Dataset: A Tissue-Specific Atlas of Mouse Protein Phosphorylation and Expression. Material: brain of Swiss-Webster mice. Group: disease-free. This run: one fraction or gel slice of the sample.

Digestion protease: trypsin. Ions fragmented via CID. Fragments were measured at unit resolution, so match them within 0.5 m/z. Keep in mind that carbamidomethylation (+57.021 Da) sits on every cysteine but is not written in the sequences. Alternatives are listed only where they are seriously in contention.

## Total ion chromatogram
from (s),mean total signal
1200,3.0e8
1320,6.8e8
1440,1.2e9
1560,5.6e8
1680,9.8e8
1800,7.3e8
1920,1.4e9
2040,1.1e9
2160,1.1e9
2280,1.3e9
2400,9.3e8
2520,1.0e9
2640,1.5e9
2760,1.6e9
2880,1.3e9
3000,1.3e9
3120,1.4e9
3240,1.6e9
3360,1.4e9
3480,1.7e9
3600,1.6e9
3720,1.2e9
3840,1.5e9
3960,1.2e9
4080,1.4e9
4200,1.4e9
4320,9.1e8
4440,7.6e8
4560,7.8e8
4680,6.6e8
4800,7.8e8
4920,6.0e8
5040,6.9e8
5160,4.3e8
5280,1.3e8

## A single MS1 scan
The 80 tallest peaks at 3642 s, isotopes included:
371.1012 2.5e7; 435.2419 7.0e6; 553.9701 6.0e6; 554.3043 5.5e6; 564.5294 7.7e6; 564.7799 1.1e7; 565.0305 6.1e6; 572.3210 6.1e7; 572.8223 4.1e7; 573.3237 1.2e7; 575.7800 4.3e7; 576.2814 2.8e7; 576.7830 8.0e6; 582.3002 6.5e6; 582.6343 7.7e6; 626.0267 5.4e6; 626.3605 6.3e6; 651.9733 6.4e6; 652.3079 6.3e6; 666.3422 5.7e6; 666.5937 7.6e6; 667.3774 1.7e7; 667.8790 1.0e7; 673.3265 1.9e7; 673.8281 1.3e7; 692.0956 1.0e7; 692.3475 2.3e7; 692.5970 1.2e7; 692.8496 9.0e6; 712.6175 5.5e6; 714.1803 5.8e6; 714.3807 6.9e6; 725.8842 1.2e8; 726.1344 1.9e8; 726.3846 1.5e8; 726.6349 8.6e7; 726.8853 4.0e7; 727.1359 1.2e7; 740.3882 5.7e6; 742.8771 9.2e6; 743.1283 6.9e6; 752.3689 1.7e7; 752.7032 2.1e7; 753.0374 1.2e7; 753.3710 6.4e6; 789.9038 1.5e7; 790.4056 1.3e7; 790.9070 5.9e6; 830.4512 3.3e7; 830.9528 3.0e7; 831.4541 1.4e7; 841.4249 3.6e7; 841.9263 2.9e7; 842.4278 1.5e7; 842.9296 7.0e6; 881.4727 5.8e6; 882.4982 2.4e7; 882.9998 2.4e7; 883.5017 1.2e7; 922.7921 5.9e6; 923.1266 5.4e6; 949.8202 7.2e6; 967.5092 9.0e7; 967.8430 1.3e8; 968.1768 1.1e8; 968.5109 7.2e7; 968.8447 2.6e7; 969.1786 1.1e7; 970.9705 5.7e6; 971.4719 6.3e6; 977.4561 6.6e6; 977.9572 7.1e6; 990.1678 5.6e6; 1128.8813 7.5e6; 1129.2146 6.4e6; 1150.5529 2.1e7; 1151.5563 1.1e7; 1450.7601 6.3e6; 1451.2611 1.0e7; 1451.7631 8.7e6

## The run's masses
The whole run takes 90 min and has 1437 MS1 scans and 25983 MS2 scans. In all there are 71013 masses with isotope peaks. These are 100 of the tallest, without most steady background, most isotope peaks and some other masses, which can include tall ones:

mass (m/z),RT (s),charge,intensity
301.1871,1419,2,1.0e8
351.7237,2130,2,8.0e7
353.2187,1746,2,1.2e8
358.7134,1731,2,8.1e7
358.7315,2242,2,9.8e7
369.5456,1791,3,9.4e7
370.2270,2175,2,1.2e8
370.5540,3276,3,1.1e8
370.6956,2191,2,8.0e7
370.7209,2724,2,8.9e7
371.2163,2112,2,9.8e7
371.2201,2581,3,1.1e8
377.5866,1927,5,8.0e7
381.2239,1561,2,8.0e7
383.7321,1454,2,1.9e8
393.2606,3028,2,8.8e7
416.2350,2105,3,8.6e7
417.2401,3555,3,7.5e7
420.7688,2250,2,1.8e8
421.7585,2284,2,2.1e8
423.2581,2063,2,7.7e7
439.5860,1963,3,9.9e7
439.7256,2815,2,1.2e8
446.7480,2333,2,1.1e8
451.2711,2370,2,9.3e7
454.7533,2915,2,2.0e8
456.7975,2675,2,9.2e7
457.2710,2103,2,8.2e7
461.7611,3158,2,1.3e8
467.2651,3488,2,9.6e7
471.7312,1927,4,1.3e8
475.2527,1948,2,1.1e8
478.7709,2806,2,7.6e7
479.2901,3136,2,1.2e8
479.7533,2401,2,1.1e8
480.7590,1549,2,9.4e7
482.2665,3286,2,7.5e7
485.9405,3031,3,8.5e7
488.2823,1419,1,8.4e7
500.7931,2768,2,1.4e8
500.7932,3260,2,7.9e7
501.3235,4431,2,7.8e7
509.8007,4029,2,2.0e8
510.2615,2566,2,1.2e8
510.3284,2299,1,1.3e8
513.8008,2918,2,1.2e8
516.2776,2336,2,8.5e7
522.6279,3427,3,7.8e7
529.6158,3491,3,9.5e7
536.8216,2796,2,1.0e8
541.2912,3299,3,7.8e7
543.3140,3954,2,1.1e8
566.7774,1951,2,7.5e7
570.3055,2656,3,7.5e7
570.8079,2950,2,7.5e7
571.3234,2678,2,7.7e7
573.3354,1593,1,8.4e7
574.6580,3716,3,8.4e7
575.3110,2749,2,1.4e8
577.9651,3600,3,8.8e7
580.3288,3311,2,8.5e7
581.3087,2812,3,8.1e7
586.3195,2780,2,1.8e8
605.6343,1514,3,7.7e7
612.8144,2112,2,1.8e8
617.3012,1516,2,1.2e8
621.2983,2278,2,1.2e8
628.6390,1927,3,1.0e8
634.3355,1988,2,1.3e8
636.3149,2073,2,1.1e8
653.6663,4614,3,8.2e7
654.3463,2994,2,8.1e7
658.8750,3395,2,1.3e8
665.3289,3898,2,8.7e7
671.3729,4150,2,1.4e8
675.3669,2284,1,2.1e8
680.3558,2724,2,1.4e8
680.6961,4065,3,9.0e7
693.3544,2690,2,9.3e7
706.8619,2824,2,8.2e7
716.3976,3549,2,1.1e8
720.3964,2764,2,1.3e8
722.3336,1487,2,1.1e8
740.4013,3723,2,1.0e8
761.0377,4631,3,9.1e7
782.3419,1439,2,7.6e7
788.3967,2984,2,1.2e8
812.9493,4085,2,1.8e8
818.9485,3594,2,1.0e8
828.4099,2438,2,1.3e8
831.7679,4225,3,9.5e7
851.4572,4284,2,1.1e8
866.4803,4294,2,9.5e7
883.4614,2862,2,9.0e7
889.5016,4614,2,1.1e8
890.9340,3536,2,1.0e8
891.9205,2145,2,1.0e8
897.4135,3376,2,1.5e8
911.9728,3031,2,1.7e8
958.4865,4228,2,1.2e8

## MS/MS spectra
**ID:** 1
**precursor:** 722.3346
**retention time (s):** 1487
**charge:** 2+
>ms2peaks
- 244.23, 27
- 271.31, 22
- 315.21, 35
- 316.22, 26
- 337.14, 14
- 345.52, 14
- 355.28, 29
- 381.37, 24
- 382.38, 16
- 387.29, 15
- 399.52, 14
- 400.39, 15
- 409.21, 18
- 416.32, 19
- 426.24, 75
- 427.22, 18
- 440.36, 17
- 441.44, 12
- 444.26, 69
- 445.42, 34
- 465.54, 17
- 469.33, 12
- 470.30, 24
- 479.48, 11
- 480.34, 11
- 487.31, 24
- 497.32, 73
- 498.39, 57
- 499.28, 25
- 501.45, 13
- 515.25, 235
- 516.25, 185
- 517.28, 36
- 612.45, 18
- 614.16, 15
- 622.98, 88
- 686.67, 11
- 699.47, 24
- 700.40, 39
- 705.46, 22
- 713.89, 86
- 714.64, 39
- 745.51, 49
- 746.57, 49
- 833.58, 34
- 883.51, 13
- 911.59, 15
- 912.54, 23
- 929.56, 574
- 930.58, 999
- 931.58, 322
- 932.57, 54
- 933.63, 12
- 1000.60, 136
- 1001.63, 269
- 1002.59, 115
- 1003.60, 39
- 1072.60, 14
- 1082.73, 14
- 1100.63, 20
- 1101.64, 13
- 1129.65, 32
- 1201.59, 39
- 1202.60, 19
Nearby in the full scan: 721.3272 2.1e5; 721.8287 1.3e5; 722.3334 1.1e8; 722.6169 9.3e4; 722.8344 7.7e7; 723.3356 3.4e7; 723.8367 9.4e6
Sequence: AEDGAAPSPSSETPK
Assignment confidence: very strong, 99%
From: Myristoylated alanine-rich C-kinase substrate (Marcks, P26645)
Fragment annotation: {"244.23": "y(2)", "745.51": "y(7)", "929.56": "y(9)", "1000.60": "y(10)", "316.22": "b(3)", "444.26": "b(5)", "515.25": "b(6)", "699.47": "b(8)", "912.54": "y(9)-NH3", "355.28": "b(4)-H2O", "426.24": "b(5)-H2O", "497.32": "b(6)-H2O", "487.31": "a(6)", "427.22": "b(5)-H2O isotope"}

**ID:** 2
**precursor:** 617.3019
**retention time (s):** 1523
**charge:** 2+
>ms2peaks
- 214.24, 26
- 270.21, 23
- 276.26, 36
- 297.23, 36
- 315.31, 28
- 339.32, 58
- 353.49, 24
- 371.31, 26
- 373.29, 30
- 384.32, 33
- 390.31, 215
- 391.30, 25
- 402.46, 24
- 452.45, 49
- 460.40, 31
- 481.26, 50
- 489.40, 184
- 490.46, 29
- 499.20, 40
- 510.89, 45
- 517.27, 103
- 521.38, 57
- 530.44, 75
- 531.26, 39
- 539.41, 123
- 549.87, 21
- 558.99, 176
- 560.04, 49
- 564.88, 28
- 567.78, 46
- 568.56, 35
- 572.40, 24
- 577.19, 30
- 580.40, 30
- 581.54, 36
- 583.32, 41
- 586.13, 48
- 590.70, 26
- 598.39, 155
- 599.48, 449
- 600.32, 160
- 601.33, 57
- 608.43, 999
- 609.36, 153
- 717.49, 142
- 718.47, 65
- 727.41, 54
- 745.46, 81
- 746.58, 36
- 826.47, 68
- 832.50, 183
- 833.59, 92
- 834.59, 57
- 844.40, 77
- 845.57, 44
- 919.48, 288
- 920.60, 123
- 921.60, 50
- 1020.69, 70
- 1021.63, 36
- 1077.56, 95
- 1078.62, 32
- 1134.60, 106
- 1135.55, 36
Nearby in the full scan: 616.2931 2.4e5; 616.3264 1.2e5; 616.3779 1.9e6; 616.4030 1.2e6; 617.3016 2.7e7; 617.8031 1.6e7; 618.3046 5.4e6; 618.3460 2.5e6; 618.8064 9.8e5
Sequence: VGGTSDVEVNEK
Assignment confidence: very strong, 99%
From: 60 kDa heat shock protein, mitochondrial (Hspd1, P63038)
Fragment annotation: {"276.26": "y(2)", "390.31": "y(3)", "489.40": "y(4)", "717.49": "y(6)", "832.50": "y(7)", "919.48": "y(8)", "460.40": "y(8)++", "1020.69": "y(9)", "510.89": "y(9)++", "1077.56": "y(10)", "539.41": "y(10)++", "1134.60": "y(11)", "214.24": "b(3)", "315.31": "b(4)", "517.27": "b(6)", "745.46": "b(8)", "844.40": "b(9)", "373.29": "y(3)-NH3", "558.99": "y(11)-H2O++", "297.23": "b(4)-H2O", "384.32": "b(5)-H2O", "598.39": "b(7)-H2O", "727.41": "b(8)-H2O", "826.47": "b(9)-H2O", "608.43": "p-H2O++", "391.30": "y(3) isotope", "490.46": "y(4) isotope", "718.47": "y(6) isotope", "746.58": "b(8) isotope", "833.59": "y(7) isotope", "845.57": "b(9) isotope", "920.60": "y(8) isotope", "1021.63": "y(9) isotope", "1078.62": "y(10) isotope", "1135.55": "y(11) isotope"}

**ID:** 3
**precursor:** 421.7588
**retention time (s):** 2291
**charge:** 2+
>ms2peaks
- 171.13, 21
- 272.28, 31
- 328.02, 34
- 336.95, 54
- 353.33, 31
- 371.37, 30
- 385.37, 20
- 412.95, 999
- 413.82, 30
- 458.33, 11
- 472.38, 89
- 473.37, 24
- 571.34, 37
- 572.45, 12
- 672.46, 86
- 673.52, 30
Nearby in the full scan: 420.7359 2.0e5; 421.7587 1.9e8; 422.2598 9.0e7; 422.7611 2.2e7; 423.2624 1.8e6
Sequence: VATVSLPR
Assignment confidence: very strong, 99%
From: Trypsin (P00761, Sus scrofa), a common contaminant
Fragment annotation: {"385.37": "y(3)", "472.38": "y(4)", "672.46": "y(6)", "336.95": "y(6)++", "171.13": "b(2)", "371.37": "b(4)", "458.33": "b(5)", "353.33": "b(4)-H2O", "412.95": "p-H2O++", "473.37": "y(4) isotope", "673.52": "y(6) isotope"}

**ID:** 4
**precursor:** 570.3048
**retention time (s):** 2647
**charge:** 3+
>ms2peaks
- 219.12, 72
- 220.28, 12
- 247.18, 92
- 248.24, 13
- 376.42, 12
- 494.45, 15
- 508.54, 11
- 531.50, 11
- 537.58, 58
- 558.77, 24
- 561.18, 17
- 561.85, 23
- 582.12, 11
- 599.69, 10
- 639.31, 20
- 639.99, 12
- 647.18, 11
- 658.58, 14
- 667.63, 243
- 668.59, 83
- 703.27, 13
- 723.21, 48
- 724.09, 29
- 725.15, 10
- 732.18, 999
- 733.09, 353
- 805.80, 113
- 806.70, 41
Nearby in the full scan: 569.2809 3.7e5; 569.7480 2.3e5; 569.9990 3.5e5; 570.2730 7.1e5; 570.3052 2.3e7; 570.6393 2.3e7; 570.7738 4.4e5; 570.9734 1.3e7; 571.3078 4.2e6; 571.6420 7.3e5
Sequence: VFEGNRPTNSIVFTK
Assignment confidence: very strong, 99%
From: Glucose-6-phosphate isomerase (Gpi, P06745)
Fragment annotation: {"639.31": "y(11)++", "667.63": "y(12)++", "732.18": "y(13)++", "805.80": "y(14)++", "537.58": "y(14)+++", "247.18": "b(2)", "219.12": "a(2)"}

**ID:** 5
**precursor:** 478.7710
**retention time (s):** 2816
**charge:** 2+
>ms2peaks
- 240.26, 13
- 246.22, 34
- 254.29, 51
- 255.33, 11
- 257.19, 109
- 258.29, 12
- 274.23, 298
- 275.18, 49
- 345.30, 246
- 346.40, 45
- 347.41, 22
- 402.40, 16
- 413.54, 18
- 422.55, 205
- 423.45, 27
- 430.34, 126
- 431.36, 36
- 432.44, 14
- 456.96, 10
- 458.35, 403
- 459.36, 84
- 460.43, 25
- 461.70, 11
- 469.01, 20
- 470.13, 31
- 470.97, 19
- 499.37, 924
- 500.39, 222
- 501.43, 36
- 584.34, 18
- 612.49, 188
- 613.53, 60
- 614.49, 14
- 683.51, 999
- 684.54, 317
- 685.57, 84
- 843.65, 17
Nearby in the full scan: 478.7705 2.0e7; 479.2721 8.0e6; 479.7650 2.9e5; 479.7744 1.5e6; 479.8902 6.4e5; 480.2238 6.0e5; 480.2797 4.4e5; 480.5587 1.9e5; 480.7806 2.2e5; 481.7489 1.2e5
Sequence: LCAIPNLR
Assignment confidence: very strong, 99%
From: Albumin (Alb, P07724)
Fragment annotation: {"499.37": "y(4)", "612.49": "y(5)", "683.51": "y(6)", "422.55": "y(7)++", "274.23": "b(2)", "345.30": "b(3)", "458.35": "b(4)", "257.19": "b(2)-NH3", "246.22": "a(2)", "430.34": "a(4)", "459.36": "b(4) isotope", "500.39": "y(4) isotope", "613.53": "y(5) isotope", "684.54": "y(6) isotope"}

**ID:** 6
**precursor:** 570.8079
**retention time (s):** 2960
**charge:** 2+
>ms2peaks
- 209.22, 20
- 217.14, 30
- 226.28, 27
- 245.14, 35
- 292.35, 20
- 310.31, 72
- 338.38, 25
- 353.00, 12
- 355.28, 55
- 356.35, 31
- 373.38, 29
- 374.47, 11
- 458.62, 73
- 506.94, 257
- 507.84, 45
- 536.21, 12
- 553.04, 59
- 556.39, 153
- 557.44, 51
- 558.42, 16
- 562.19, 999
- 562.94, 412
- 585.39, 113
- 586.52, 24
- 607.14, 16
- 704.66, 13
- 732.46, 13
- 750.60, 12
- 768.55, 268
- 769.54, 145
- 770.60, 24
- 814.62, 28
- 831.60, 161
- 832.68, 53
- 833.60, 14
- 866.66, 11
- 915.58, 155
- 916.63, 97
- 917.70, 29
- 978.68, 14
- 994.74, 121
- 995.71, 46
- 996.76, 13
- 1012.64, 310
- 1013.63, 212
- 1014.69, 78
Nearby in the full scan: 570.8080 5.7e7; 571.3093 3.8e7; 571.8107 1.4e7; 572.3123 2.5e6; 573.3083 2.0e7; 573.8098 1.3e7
Sequence: KPFPDFVYK
Assignment confidence: very strong, 99%
From: Dihydropyrimidinase-related protein 2 (Dpysl2, O08553)
Fragment annotation: {"310.31": "y(2)", "556.39": "y(4)", "768.55": "y(6)", "915.58": "y(7)", "1012.64": "y(8)", "506.94": "y(8)++", "226.28": "b(2)", "373.38": "b(3)", "585.39": "b(5)", "732.46": "b(6)", "831.60": "b(7)", "994.74": "b(8)", "292.35": "y(2)-H2O", "209.22": "b(2)-NH3", "355.28": "b(3)-H2O", "814.62": "b(7)-NH3", "562.19": "p-H2O++", "586.52": "b(5) isotope", "769.54": "y(6) isotope", "832.68": "b(7) isotope", "916.63": "y(7) isotope", "995.71": "b(8) isotope", "1013.63": "y(8) isotope"}

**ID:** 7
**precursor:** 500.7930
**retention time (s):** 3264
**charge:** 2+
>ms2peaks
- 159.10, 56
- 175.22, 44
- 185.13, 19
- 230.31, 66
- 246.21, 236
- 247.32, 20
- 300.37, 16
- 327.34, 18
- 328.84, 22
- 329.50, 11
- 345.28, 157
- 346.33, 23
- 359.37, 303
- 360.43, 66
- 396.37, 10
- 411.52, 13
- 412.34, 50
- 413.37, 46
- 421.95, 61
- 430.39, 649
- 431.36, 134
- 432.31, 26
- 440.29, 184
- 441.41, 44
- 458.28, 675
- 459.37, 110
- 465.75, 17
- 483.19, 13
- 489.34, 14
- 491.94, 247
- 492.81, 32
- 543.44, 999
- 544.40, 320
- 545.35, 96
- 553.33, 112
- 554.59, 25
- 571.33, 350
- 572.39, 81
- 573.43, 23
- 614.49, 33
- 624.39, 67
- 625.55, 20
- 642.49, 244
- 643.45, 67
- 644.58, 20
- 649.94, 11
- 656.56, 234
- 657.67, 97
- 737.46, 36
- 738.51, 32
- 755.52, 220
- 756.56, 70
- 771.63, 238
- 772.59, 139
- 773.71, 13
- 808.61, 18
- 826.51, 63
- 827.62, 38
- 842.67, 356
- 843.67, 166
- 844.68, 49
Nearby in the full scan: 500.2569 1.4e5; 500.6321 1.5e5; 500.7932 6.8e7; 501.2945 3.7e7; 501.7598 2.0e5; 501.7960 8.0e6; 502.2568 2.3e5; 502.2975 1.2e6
Sequence: SAADIIALAR
Assignment confidence: very strong, 99%
From: Dihydropyrimidinase-related protein 1 (Crmp1, P97427)
Fragment annotation: {"175.22": "y(1)", "246.21": "y(2)", "359.37": "y(3)", "430.39": "y(4)", "543.44": "y(5)", "656.56": "y(6)", "328.84": "y(6)++", "771.63": "y(7)", "842.67": "y(8)", "421.95": "y(8)++", "159.10": "b(2)", "230.31": "b(3)", "345.28": "b(4)", "458.28": "b(5)", "571.33": "b(6)", "642.49": "b(7)", "755.52": "b(8)", "826.51": "b(9)", "412.34": "y(4)-H2O", "440.29": "b(5)-H2O", "553.33": "b(6)-H2O", "624.39": "b(7)-H2O", "737.46": "b(8)-H2O", "808.61": "b(9)-H2O", "614.49": "a(7)", "491.94": "p-H2O++", "360.43": "y(3) isotope", "431.36": "y(4) isotope", "441.41": "b(5)-H2O isotope", "459.37": "b(5) isotope", "544.40": "y(5) isotope", "572.39": "b(6) isotope", "625.55": "b(7)-H2O isotope", "643.45": "b(7) isotope", "657.67": "y(6) isotope", "756.56": "b(8) isotope", "772.59": "y(7) isotope", "827.62": "b(9) isotope", "843.67": "y(8) isotope"}

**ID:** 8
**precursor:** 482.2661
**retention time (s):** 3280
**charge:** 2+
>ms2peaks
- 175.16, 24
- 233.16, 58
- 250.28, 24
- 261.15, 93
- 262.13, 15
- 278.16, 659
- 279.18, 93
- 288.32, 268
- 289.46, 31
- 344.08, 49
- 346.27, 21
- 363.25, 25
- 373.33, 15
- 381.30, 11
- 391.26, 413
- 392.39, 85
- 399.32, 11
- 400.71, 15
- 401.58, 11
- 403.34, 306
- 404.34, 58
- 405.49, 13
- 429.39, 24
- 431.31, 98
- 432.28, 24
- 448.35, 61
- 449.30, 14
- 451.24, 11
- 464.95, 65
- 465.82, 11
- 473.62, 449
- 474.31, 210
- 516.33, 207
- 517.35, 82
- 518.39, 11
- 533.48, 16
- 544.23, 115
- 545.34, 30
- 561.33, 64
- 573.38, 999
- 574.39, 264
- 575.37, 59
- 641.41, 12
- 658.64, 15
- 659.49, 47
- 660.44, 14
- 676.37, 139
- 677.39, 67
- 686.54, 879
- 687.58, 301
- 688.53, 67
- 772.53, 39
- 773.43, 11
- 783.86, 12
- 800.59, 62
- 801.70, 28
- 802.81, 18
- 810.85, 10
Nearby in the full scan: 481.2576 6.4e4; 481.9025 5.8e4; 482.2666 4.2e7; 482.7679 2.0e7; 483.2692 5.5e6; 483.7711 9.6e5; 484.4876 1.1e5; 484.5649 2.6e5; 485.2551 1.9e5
Sequence: YNLGLDLR
Assignment confidence: very strong, 99%
From: Glutamate dehydrogenase 1, mitochondrial (Glud1, P26443)
Fragment annotation: {"175.16": "y(1)", "288.32": "y(2)", "403.34": "y(3)", "516.33": "y(4)", "573.38": "y(5)", "686.54": "y(6)", "800.59": "y(7)", "278.16": "b(2)", "391.26": "b(3)", "448.35": "b(4)", "561.33": "b(5)", "676.37": "b(6)", "261.15": "b(2)-NH3", "431.31": "b(4)-NH3", "544.23": "b(5)-NH3", "659.49": "b(6)-NH3", "772.53": "b(7)-NH3", "363.25": "a(3)", "473.62": "p-H2O++", "392.39": "b(3) isotope", "404.34": "y(3) isotope", "432.28": "b(4)-NH3 isotope", "449.30": "b(4) isotope", "517.35": "y(4) isotope", "545.34": "b(5)-NH3 isotope", "574.39": "y(5) isotope", "660.44": "b(6)-NH3 isotope", "677.39": "b(6) isotope", "687.58": "y(6) isotope", "773.43": "b(7)-NH3 isotope", "801.70": "y(7) isotope"}

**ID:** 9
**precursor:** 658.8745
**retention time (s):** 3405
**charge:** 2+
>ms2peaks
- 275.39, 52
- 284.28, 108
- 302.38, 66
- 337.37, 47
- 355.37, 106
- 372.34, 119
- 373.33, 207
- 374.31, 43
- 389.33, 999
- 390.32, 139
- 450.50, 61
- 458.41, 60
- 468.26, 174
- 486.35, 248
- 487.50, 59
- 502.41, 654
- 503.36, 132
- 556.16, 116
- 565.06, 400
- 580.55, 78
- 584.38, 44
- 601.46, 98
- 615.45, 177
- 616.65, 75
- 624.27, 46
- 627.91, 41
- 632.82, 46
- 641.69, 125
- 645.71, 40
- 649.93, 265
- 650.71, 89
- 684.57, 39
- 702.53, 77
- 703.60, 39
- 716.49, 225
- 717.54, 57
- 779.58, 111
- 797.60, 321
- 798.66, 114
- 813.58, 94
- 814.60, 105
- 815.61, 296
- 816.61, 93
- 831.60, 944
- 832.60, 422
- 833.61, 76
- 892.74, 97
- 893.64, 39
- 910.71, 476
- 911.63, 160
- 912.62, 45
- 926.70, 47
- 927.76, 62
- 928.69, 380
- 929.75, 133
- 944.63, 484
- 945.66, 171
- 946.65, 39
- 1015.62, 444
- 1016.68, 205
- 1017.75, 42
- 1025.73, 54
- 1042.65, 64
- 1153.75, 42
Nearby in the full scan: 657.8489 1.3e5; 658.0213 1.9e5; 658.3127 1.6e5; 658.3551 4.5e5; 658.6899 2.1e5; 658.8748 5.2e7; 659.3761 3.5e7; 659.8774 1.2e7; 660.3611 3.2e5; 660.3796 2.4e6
Sequence: TSIAIDTIINQK
Assignment confidence: very strong, 99%
From: ATP synthase F(1) complex subunit alpha, mitochondrial (Atp5f1a, Q03265)
Fragment annotation: {"275.39": "y(2)", "389.33": "y(3)", "502.41": "y(4)", "615.45": "y(5)", "716.49": "y(6)", "831.60": "y(7)", "944.63": "y(8)", "1015.62": "y(9)", "565.06": "y(10)++", "302.38": "b(3)", "373.33": "b(4)", "486.35": "b(5)", "601.46": "b(6)", "702.53": "b(7)", "815.61": "b(8)", "928.69": "b(9)", "1042.65": "b(10)", "372.34": "y(3)-NH3", "813.58": "y(7)-H2O", "814.60": "y(7)-NH3", "926.70": "y(8)-H2O", "556.16": "y(10)-H2O++", "284.28": "b(3)-H2O", "355.37": "b(4)-H2O", "468.26": "b(5)-H2O", "584.38": "b(6)-NH3", "684.57": "b(7)-H2O", "797.60": "b(8)-H2O", "910.71": "b(9)-H2O", "1025.73": "b(10)-NH3", "1153.75": "b(11)-NH3", "458.41": "a(5)", "649.93": "p-H2O++", "374.31": "b(4) isotope", "390.32": "y(3) isotope", "487.50": "b(5) isotope", "503.36": "y(4) isotope", "703.60": "b(7) isotope", "717.54": "y(6) isotope", "798.66": "b(8)-H2O isotope", "816.61": "b(8) isotope", "832.60": "y(7) isotope", "911.63": "b(9)-H2O isotope", "929.75": "b(9) isotope", "945.66": "y(8) isotope", "1016.68": "y(9) isotope"}

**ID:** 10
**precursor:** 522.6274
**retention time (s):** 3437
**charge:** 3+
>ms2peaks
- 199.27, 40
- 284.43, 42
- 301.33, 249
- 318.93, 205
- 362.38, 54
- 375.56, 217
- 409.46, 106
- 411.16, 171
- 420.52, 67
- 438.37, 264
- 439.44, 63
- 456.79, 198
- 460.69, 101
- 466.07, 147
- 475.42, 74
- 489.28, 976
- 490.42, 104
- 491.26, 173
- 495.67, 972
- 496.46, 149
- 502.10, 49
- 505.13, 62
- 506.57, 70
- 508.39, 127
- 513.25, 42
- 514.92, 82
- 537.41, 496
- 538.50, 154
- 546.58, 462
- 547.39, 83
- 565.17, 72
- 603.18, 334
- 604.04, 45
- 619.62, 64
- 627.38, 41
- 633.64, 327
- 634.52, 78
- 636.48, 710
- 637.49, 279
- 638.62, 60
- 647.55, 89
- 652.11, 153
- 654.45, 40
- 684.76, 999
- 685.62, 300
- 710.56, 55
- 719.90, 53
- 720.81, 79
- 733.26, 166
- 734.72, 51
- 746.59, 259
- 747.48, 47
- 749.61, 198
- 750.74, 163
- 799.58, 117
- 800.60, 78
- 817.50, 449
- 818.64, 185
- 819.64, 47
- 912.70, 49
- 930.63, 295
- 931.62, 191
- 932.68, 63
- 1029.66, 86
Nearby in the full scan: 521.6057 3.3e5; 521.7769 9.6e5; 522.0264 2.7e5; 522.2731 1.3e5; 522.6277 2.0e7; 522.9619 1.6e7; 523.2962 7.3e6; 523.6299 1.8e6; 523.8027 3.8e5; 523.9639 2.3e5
Sequence: TPYLGDVAIVVHPGK
Assignment confidence: very strong, 99%
From: Dihydropyrimidinase-related protein 5 (Dpysl5, Q9EQF6)
Fragment annotation: {"301.33": "y(3)", "438.37": "y(4)", "537.41": "y(5)", "636.48": "y(6)", "318.93": "y(6)++", "749.61": "y(7)", "375.56": "y(7)++", "411.16": "y(8)++", "460.69": "y(9)++", "546.58": "y(11)++", "603.18": "y(12)++", "684.76": "y(13)++", "733.26": "y(14)++", "489.28": "y(14)+++", "199.27": "b(2)", "362.38": "b(3)", "475.42": "b(4)", "647.55": "b(6)", "746.59": "b(7)", "817.50": "b(8)", "409.46": "b(8)++", "930.63": "b(9)", "466.07": "b(9)++", "1029.66": "b(10)", "565.17": "b(11)++", "633.64": "b(12)++", "710.56": "b(14)++", "506.57": "b(10)-H2O++", "456.79": "y(13)+++ or b(9)-H2O++", "439.44": "y(4) isotope", "538.50": "y(5) isotope", "637.49": "y(6) isotope", "747.48": "b(7) isotope", "818.64": "b(8) isotope", "931.62": "b(9) isotope"}

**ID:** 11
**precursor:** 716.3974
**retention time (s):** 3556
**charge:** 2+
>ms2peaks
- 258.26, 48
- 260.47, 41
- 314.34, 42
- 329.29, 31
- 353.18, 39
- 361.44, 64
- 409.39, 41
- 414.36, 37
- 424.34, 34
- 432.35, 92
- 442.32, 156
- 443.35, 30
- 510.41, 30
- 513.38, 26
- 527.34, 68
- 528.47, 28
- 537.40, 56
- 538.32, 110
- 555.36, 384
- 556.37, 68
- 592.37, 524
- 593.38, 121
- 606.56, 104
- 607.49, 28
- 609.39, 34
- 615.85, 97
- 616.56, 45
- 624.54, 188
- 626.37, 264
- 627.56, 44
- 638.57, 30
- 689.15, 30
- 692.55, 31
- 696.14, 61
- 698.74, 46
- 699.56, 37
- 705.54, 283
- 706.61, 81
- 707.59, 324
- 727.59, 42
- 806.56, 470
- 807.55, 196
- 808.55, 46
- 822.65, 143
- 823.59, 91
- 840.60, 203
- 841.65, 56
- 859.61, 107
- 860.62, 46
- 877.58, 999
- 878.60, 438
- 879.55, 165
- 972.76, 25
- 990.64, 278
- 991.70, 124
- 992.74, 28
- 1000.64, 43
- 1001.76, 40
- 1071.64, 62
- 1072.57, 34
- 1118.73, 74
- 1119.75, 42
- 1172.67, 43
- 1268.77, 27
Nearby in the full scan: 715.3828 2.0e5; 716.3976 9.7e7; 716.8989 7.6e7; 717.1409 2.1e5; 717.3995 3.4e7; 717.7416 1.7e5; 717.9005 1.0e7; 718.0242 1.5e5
Sequence: LAEQIATLCATLK
Assignment confidence: very strong, 99%
From: Syntaxin-binding protein 1 (Stxbp1, O08599)
Fragment annotation: {"361.44": "y(3)", "432.35": "y(4)", "592.37": "y(5)", "705.54": "y(6)", "806.56": "y(7)", "877.58": "y(8)", "990.64": "y(9)", "1118.73": "y(10)", "624.54": "y(11)++", "314.34": "b(3)", "442.32": "b(4)", "555.36": "b(5)", "626.37": "b(6)", "727.59": "b(7)", "840.60": "b(8)", "1000.64": "b(9)", "1071.64": "b(10)", "1172.67": "b(11)", "859.61": "y(8)-H2O", "424.34": "b(4)-H2O", "537.40": "b(5)-H2O", "538.32": "b(5)-NH3", "609.39": "b(6)-NH3", "822.65": "b(8)-H2O", "1268.77": "b(12)-NH3", "527.34": "a(5)", "707.59": "p-H2O++", "443.35": "b(4) isotope", "556.37": "b(5) isotope", "593.38": "y(5) isotope", "627.56": "b(6) isotope", "706.61": "y(6) isotope", "807.55": "y(7) isotope", "823.59": "b(8)-H2O isotope", "841.65": "b(8) isotope", "878.60": "y(8) isotope", "991.70": "y(9) isotope", "1072.57": "b(10) isotope", "1119.75": "y(10) isotope"}

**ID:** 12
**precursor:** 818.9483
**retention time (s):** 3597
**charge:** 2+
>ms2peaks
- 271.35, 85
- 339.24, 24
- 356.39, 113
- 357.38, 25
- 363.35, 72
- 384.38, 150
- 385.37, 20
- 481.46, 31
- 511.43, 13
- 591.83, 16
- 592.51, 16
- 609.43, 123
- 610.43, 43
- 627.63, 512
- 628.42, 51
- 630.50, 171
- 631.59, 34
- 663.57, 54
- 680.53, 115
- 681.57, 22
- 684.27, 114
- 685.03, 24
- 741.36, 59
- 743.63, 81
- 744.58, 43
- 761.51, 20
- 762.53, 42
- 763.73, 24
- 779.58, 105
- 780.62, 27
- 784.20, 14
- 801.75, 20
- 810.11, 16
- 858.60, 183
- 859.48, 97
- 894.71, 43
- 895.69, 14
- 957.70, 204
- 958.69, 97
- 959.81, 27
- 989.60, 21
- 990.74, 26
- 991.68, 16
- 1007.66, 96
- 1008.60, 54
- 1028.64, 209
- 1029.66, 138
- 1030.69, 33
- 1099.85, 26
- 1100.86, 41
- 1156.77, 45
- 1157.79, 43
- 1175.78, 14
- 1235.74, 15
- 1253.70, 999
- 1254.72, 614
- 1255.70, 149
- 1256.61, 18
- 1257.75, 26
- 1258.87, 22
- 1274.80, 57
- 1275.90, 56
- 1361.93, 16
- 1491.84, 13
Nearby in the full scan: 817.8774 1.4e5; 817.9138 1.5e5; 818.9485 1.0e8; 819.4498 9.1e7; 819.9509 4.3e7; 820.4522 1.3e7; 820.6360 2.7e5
Sequence: GVNLPGAAVDLPAVSEK
Assignment confidence: very strong, 99%
From: Pyruvate kinase PKM (Pkm, P52480)
Fragment annotation: {"363.35": "y(3)", "630.50": "y(6)", "743.63": "y(7)", "858.60": "y(8)", "957.70": "y(9)", "1028.64": "y(10)", "1099.85": "y(11)", "1156.77": "y(12)", "1253.70": "y(13)", "627.63": "y(13)++", "684.27": "y(14)++", "271.35": "b(3)", "384.38": "b(4)", "481.46": "b(5)", "609.43": "b(7)", "680.53": "b(8)", "779.58": "b(9)", "894.71": "b(10)", "1007.66": "b(11)", "1175.78": "b(13)", "1274.80": "b(14)", "1361.93": "b(15)", "592.51": "b(7)-NH3", "663.57": "b(8)-NH3", "761.51": "b(9)-H2O", "762.53": "b(9)-NH3", "989.60": "b(11)-H2O", "990.74": "b(11)-NH3", "1257.75": "b(14)-NH3", "356.39": "a(4)", "385.37": "b(4) isotope", "610.43": "b(7) isotope", "631.59": "y(6) isotope", "681.57": "b(8) isotope", "744.58": "y(7) isotope", "780.62": "b(9) isotope", "859.48": "y(8) isotope", "895.69": "b(10) isotope", "958.69": "y(9) isotope", "991.68": "b(11)-NH3 isotope", "1008.60": "b(11) isotope", "1029.66": "y(10) isotope", "1254.72": "y(13) isotope", "1258.87": "b(14)-NH3 isotope", "1275.90": "b(14) isotope"}

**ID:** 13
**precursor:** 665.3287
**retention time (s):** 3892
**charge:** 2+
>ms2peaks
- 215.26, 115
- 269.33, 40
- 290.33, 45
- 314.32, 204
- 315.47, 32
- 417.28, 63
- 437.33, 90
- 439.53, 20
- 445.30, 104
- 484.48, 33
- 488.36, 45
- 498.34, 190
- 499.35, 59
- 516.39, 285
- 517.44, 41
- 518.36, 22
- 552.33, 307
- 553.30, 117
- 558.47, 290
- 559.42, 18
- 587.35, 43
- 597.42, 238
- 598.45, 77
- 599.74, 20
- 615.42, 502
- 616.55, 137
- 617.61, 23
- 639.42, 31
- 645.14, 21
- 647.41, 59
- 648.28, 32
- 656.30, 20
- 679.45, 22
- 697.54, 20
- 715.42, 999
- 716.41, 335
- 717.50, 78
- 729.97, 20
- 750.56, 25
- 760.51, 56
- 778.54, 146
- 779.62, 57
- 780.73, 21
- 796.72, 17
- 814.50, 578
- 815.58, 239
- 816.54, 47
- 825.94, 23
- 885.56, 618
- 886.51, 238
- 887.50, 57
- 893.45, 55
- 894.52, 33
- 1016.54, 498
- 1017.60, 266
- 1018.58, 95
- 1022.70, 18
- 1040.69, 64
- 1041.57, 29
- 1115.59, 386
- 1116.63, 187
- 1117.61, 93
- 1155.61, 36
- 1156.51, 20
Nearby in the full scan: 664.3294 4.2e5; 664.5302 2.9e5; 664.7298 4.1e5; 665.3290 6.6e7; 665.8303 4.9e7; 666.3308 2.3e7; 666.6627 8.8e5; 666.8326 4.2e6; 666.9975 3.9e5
Sequence: TLVMAVYDFDR
Assignment confidence: very strong, 99%
From: Synaptotagmin-1 (Syt1, P46096)
Fragment annotation: {"290.33": "y(2)", "437.33": "y(3)", "552.33": "y(4)", "715.42": "y(5)", "814.50": "y(6)", "885.56": "y(7)", "1016.54": "y(8)", "1115.59": "y(9)", "558.47": "y(9)++", "215.26": "b(2)", "314.32": "b(3)", "445.30": "b(4)", "516.39": "b(5)", "615.42": "b(6)", "778.54": "b(7)", "893.45": "b(8)", "1040.69": "b(9)", "1155.61": "b(10)", "697.54": "y(5)-H2O", "498.34": "b(5)-H2O", "597.42": "b(6)-H2O", "760.51": "b(7)-H2O", "1022.70": "b(9)-H2O", "417.28": "a(4)", "488.36": "a(5)", "750.56": "a(7)", "499.35": "b(5)-H2O isotope", "517.44": "b(5) isotope", "553.30": "y(4) isotope", "616.55": "b(6) isotope", "716.41": "y(5) isotope", "779.62": "b(7) isotope", "815.58": "y(6) isotope", "886.51": "y(7) isotope", "894.52": "b(8) isotope", "1017.60": "y(8) isotope", "1041.57": "b(9) isotope", "1116.63": "y(9) isotope", "1156.51": "b(10) isotope"}

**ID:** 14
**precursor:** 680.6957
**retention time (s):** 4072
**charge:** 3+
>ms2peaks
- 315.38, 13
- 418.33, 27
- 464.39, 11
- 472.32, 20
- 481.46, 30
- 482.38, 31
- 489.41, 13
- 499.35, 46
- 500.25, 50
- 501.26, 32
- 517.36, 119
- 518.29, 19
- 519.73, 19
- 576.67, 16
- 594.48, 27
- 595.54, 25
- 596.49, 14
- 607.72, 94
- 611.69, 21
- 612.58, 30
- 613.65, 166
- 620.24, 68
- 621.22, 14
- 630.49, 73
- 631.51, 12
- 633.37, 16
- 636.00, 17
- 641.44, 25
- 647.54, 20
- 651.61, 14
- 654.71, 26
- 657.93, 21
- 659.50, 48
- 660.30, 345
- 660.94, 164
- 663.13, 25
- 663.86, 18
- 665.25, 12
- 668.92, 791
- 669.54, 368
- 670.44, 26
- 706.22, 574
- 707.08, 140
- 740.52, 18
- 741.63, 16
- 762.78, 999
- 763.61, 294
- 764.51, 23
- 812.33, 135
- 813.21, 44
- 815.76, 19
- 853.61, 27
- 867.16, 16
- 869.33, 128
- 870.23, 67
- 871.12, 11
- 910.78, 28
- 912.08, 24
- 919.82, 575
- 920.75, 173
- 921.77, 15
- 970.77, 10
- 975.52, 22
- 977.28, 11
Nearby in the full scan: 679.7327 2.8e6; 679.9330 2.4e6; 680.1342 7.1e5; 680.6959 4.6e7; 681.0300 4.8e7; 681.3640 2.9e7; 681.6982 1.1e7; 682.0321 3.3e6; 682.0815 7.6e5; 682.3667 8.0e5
Sequence: TTTNVLGDSLGAGIVEHLSR
Assignment confidence: very strong, 99%
From: Excitatory amino acid transporter 1 (Slc1a3, P56564)
Fragment annotation: {"641.44": "y(5)", "853.61": "y(7)", "706.22": "y(14)++", "762.78": "y(15)++", "812.33": "y(16)++", "869.33": "y(17)++", "919.82": "y(18)++", "613.65": "y(18)+++", "418.33": "b(4)", "517.36": "b(5)", "630.49": "b(6)", "594.48": "b(13)++", "500.25": "b(5)-NH3", "607.72": "y(18)-H2O+++ or y(18)-NH3+++", "518.29": "b(5) isotope", "631.51": "b(6) isotope"}

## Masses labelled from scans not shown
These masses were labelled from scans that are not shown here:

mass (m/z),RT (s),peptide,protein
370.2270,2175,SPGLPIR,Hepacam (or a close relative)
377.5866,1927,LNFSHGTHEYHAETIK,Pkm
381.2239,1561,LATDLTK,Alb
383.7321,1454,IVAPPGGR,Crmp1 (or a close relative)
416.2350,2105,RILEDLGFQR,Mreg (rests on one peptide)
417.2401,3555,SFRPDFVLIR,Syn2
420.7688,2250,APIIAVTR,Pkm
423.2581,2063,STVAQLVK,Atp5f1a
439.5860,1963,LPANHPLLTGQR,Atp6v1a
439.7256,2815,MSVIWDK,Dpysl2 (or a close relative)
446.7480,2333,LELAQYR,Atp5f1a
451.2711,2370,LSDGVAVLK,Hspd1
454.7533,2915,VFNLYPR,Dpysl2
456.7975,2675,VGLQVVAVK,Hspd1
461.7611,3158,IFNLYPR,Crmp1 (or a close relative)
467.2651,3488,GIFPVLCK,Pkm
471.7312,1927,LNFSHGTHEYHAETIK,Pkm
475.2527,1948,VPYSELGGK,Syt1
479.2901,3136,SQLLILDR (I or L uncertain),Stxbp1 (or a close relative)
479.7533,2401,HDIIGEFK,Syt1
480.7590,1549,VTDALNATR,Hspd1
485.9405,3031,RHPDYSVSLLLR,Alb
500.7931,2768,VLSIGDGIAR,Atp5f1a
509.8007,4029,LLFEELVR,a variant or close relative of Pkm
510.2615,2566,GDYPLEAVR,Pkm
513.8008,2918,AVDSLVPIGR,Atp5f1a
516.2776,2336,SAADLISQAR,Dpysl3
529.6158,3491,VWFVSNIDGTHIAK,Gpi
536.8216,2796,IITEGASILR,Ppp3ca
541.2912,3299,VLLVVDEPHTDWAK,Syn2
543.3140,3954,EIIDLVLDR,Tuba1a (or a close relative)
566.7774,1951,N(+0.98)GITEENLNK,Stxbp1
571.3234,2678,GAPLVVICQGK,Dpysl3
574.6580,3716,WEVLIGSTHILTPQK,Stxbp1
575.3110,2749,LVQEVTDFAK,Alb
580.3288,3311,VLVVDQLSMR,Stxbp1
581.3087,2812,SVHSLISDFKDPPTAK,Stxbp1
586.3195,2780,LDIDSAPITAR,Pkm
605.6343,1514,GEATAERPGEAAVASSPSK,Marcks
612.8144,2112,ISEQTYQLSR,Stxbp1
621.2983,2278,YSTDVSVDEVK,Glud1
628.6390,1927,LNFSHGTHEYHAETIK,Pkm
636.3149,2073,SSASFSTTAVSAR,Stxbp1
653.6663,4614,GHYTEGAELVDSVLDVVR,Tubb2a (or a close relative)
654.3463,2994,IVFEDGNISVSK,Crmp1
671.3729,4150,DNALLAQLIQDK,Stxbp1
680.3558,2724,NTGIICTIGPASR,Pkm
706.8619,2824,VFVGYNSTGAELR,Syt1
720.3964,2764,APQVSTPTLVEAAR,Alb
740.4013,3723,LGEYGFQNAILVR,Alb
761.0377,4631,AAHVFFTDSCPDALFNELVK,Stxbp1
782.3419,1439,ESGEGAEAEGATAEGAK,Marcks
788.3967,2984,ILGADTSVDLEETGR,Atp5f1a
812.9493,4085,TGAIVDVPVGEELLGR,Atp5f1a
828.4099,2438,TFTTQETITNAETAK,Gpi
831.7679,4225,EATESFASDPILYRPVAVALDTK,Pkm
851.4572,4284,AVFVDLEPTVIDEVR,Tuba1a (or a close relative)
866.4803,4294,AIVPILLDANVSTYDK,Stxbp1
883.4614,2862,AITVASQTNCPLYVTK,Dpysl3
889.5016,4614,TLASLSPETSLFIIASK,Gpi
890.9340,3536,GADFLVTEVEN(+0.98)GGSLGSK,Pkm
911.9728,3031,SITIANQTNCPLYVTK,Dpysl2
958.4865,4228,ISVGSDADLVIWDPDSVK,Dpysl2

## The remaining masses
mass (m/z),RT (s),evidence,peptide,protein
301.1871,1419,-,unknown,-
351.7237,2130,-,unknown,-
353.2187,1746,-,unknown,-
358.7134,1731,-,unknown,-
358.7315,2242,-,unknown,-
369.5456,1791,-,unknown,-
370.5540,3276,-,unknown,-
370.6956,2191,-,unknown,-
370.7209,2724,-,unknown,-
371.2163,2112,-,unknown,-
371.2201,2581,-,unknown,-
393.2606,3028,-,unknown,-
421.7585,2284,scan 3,VATVSLPR,"Trypsin (P00761) of Sus scrofa, a contaminant"
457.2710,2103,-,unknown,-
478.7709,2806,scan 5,LCAIPNLR,Alb
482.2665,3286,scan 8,YNLGLDLR,Glud1
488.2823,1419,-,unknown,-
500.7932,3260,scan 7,SAADIIALAR,Crmp1
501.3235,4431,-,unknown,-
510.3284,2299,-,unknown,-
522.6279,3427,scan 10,TPYLGDVAIVVHPGK,Dpysl5
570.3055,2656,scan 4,VFEGNRPTNSIVFTK,Gpi
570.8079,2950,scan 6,KPFPDFVYK,Dpysl2
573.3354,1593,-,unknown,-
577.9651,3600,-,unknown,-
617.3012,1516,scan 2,VGGTSDVEVNEK,Hspd1
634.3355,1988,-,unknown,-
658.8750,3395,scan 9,TSIAIDTIINQK,Atp5f1a
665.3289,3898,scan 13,TLVMAVYDFDR,Syt1
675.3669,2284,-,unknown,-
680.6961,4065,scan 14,TTTNVLGDSLGAGIVEHLSR,Slc1a3
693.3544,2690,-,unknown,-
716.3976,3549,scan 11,LAEQIATLCATLK,Stxbp1
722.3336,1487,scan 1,AEDGAAPSPSSETPK,Marcks
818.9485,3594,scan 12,GVNLPGAAVDLPAVSEK,Pkm
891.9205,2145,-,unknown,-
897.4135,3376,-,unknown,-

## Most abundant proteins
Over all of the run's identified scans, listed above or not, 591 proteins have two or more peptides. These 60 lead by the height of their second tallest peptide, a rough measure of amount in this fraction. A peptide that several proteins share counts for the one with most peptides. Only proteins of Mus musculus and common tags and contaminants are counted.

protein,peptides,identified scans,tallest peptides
"Dihydropyrimidinase-related protein 2 (Dpysl2, O08553)",33,221,2.6e8 2.0e8 1.8e8
"Dihydropyrimidinase-related protein 1 (Crmp1, P97427)",40,143,2.4e8 1.9e8 1.8e8
"Pyruvate kinase PKM (Pkm, P52480)",45,195,2.0e8 1.8e8 1.8e8
"ATP synthase F(1) complex subunit alpha, mitochondrial (Atp5f1a, Q03265)",40,159,2.2e8 1.8e8 1.4e8
"Syntaxin-binding protein 1 (Stxbp1, O08599)",56,237,1.8e8 1.4e8 1.2e8
"Albumin (Alb, P07724)",48,154,1.4e8 1.3e8 1.0e8
"Trypsin (P00761, Sus scrofa), a common contaminant",6,19,2.1e8 1.3e8 5.3e7
"60 kDa heat shock protein, mitochondrial (Hspd1, P63038)",39,161,1.2e8 1.1e8 9.4e7
"Tubulin alpha-1A chain (Tuba1a, P68369) (or a close relative)",29,116,1.5e8 1.1e8 1.1e8
"Glucose-6-phosphate isomerase (Gpi, P06745)",32,107,1.3e8 1.1e8 9.5e7
"Synaptotagmin-1 (Syt1, P46096)",26,89,1.1e8 1.1e8 9.7e7
"Protein phosphatase 3 catalytic subunit alpha (Ppp3ca, P63328)",24,61,1.0e8 9.7e7 9.6e7
"Dihydropyrimidinase-related protein 3 (Dpysl3, Q62188)",23,105,9.0e7 8.5e7 7.7e7
"Myristoylated alanine-rich C-kinase substrate (Marcks, P26645)",12,50,1.1e8 7.7e7 7.6e7
"Dihydropyrimidinase-related protein 5 (Dpysl5, Q9EQF6)",36,103,7.8e7 7.6e7 7.5e7
"Glutamate dehydrogenase 1, mitochondrial (Glud1, P26443)",39,110,1.2e8 7.5e7 6.9e7
"Synapsin-2 (Syn2, Q64332)",24,91,7.8e7 7.5e7 6.6e7
"Tubulin beta-2A chain (Tubb2a, Q7TMM9)",36,131,8.2e7 7.3e7 6.2e7
"V-type proton ATPase catalytic subunit A (Atp6v1a, P50516)",40,117,9.9e7 7.0e7 6.2e7
"Myelin proteolipid protein (Plp1, P60202)",6,13,6.9e7 6.8e7 4.1e7
"Rab GDP dissociation inhibitor alpha (Gdi1, P50396)",37,103,6.6e7 6.6e7 6.2e7
"Transketolase (Tkt, P40142)",37,86,6.2e7 6.1e7 5.8e7
"V-type proton ATPase subunit B, brain isoform (Atp6v1b2, P62814)",30,128,7.0e7 6.0e7 5.8e7
"Excitatory amino acid transporter 1 (Slc1a3, P56564)",9,39,9.0e7 5.9e7 4.4e7
"Serine/threonine-protein phosphatase 2A 65 kDa regulatory subunit A alpha isoform (Ppp2r1a, Q76MZ3)",33,85,7.2e7 5.4e7 4.4e7
"Fascin (Fscn1, Q61553)",27,72,6.8e7 5.1e7 5.0e7
"Adenylyl cyclase-associated protein 1 (Cap1, P40124)",19,40,5.4e7 4.7e7 2.6e7
"Dihydropyrimidinase-related protein 4 (Dpysl4, O35098)",26,69,6.1e7 4.6e7 3.0e7
"Neuroplastin (Nptn, P97300)",11,39,5.5e7 4.6e7 3.9e7
"Succinyl-CoA:3-ketoacid coenzyme A transferase 1, mitochondrial (Oxct1, Q9D0K2)",25,87,4.6e7 4.4e7 4.1e7
"Dihydrolipoyllysine-residue acetyltransferase component of pyruvate dehydrogenase complex, mitochondrial (Dlat, Q8BMF4)",19,44,5.2e7 4.3e7 4.2e7
"Excitatory amino acid transporter 2 (Slc1a2, P43006)",20,62,6.4e7 4.2e7 3.7e7
"Calreticulin (Calr, P14211)",23,59,4.5e7 4.2e7 3.9e7
"Protein disulfide-isomerase A3 (Pdia3, P27773)",29,74,4.3e7 4.1e7 3.8e7
"Brain acid soluble protein 1 (Basp1, Q91XV3)",10,37,4.6e7 4.0e7 3.1e7
"WD repeat-containing protein 1 (Wdr1, O88342)",30,64,3.8e7 3.6e7 3.1e7
"S-adenosylhomocysteine hydrolase-like protein 1 (Ahcyl1, Q80SW1)",25,52,6.1e7 3.6e7 2.4e7
"Rap1 GTPase-GDP dissociation stimulator 1 (Rap1gds1, E9Q912)",25,51,4.2e7 3.6e7 2.6e7
"Stress-induced-phosphoprotein 1 (Stip1, Q60864)",28,54,6.5e7 3.4e7 3.1e7
"T-complex protein 1 subunit theta (Cct8, P42932)",31,50,3.2e7 3.1e7 3.0e7
"Heat shock cognate 71 kDa protein (Hspa8, P63017)",26,68,3.3e7 3.0e7 2.8e7
"CaM kinase-like vesicle-associated protein (Camkv, Q3UHL1)",25,50,3.8e7 2.9e7 2.3e7
"Microtubule-associated protein tau (Mapt, P10637)",18,44,3.0e7 2.8e7 2.7e7
"Tubulin beta-4B chain (Tubb4b, P68372)",8,22,3.6e7 2.8e7 1.6e7
"Sodium- and chloride-dependent GABA transporter 3 (Slc6a11, P31650)",11,16,4.0e7 2.8e7 2.2e7
"Dihydrolipoyl dehydrogenase, mitochondrial (Dld, O08749)",21,72,4.2e7 2.7e7 2.7e7
"T-complex protein 1 subunit gamma (Cct3, P80318)",35,58,3.0e7 2.7e7 2.4e7
"Protein kinase C and casein kinase substrate in neurons protein 1 (Pacsin1, Q61644)",23,38,3.3e7 2.7e7 2.4e7
"T-complex protein 1 subunit zeta (Cct6a, P80317)",21,39,2.9e7 2.6e7 2.1e7
"Succinate dehydrogenase [ubiquinone] flavoprotein subunit, mitochondrial (Sdha, Q8K2B3)",31,68,3.8e7 2.5e7 2.4e7
"Serine/threonine-protein kinase PAK 1 (Pak1, O88643)",25,59,3.4e7 2.5e7 1.9e7
"Heterogeneous nuclear ribonucleoprotein K (Hnrnpk, P61979)",16,40,2.9e7 2.4e7 2.1e7
"Keratin, type II cytoskeletal 1 (KRT1, P04264, Homo sapiens), a common contaminant",23,37,2.4e7 2.3e7 1.6e7
"T-complex protein 1 subunit delta (Cct4, P80315)",22,36,2.9e7 2.3e7 2.2e7
"T-complex protein 1 subunit beta (Cct2, P80314)",31,54,3.0e7 2.2e7 1.7e7
"Glutaminase kidney isoform, mitochondrial (Gls, D3Z7P3)",26,65,2.8e7 2.1e7 2.1e7
"Protein disulfide-isomerase (P4hb, P09103)",26,46,2.2e7 2.1e7 1.9e7
"Elongation factor 1-alpha 1 (Eef1a1, P10126)",13,22,4.3e7 2.1e7 1.3e7
"Proline-rich transmembrane protein 2 (Prrt2, E9PUL5)",9,15,3.0e7 2.1e7 1.7e7
"T-complex protein 1 subunit eta (Cct7, P80313)",19,37,2.5e7 2.0e7 1.7e7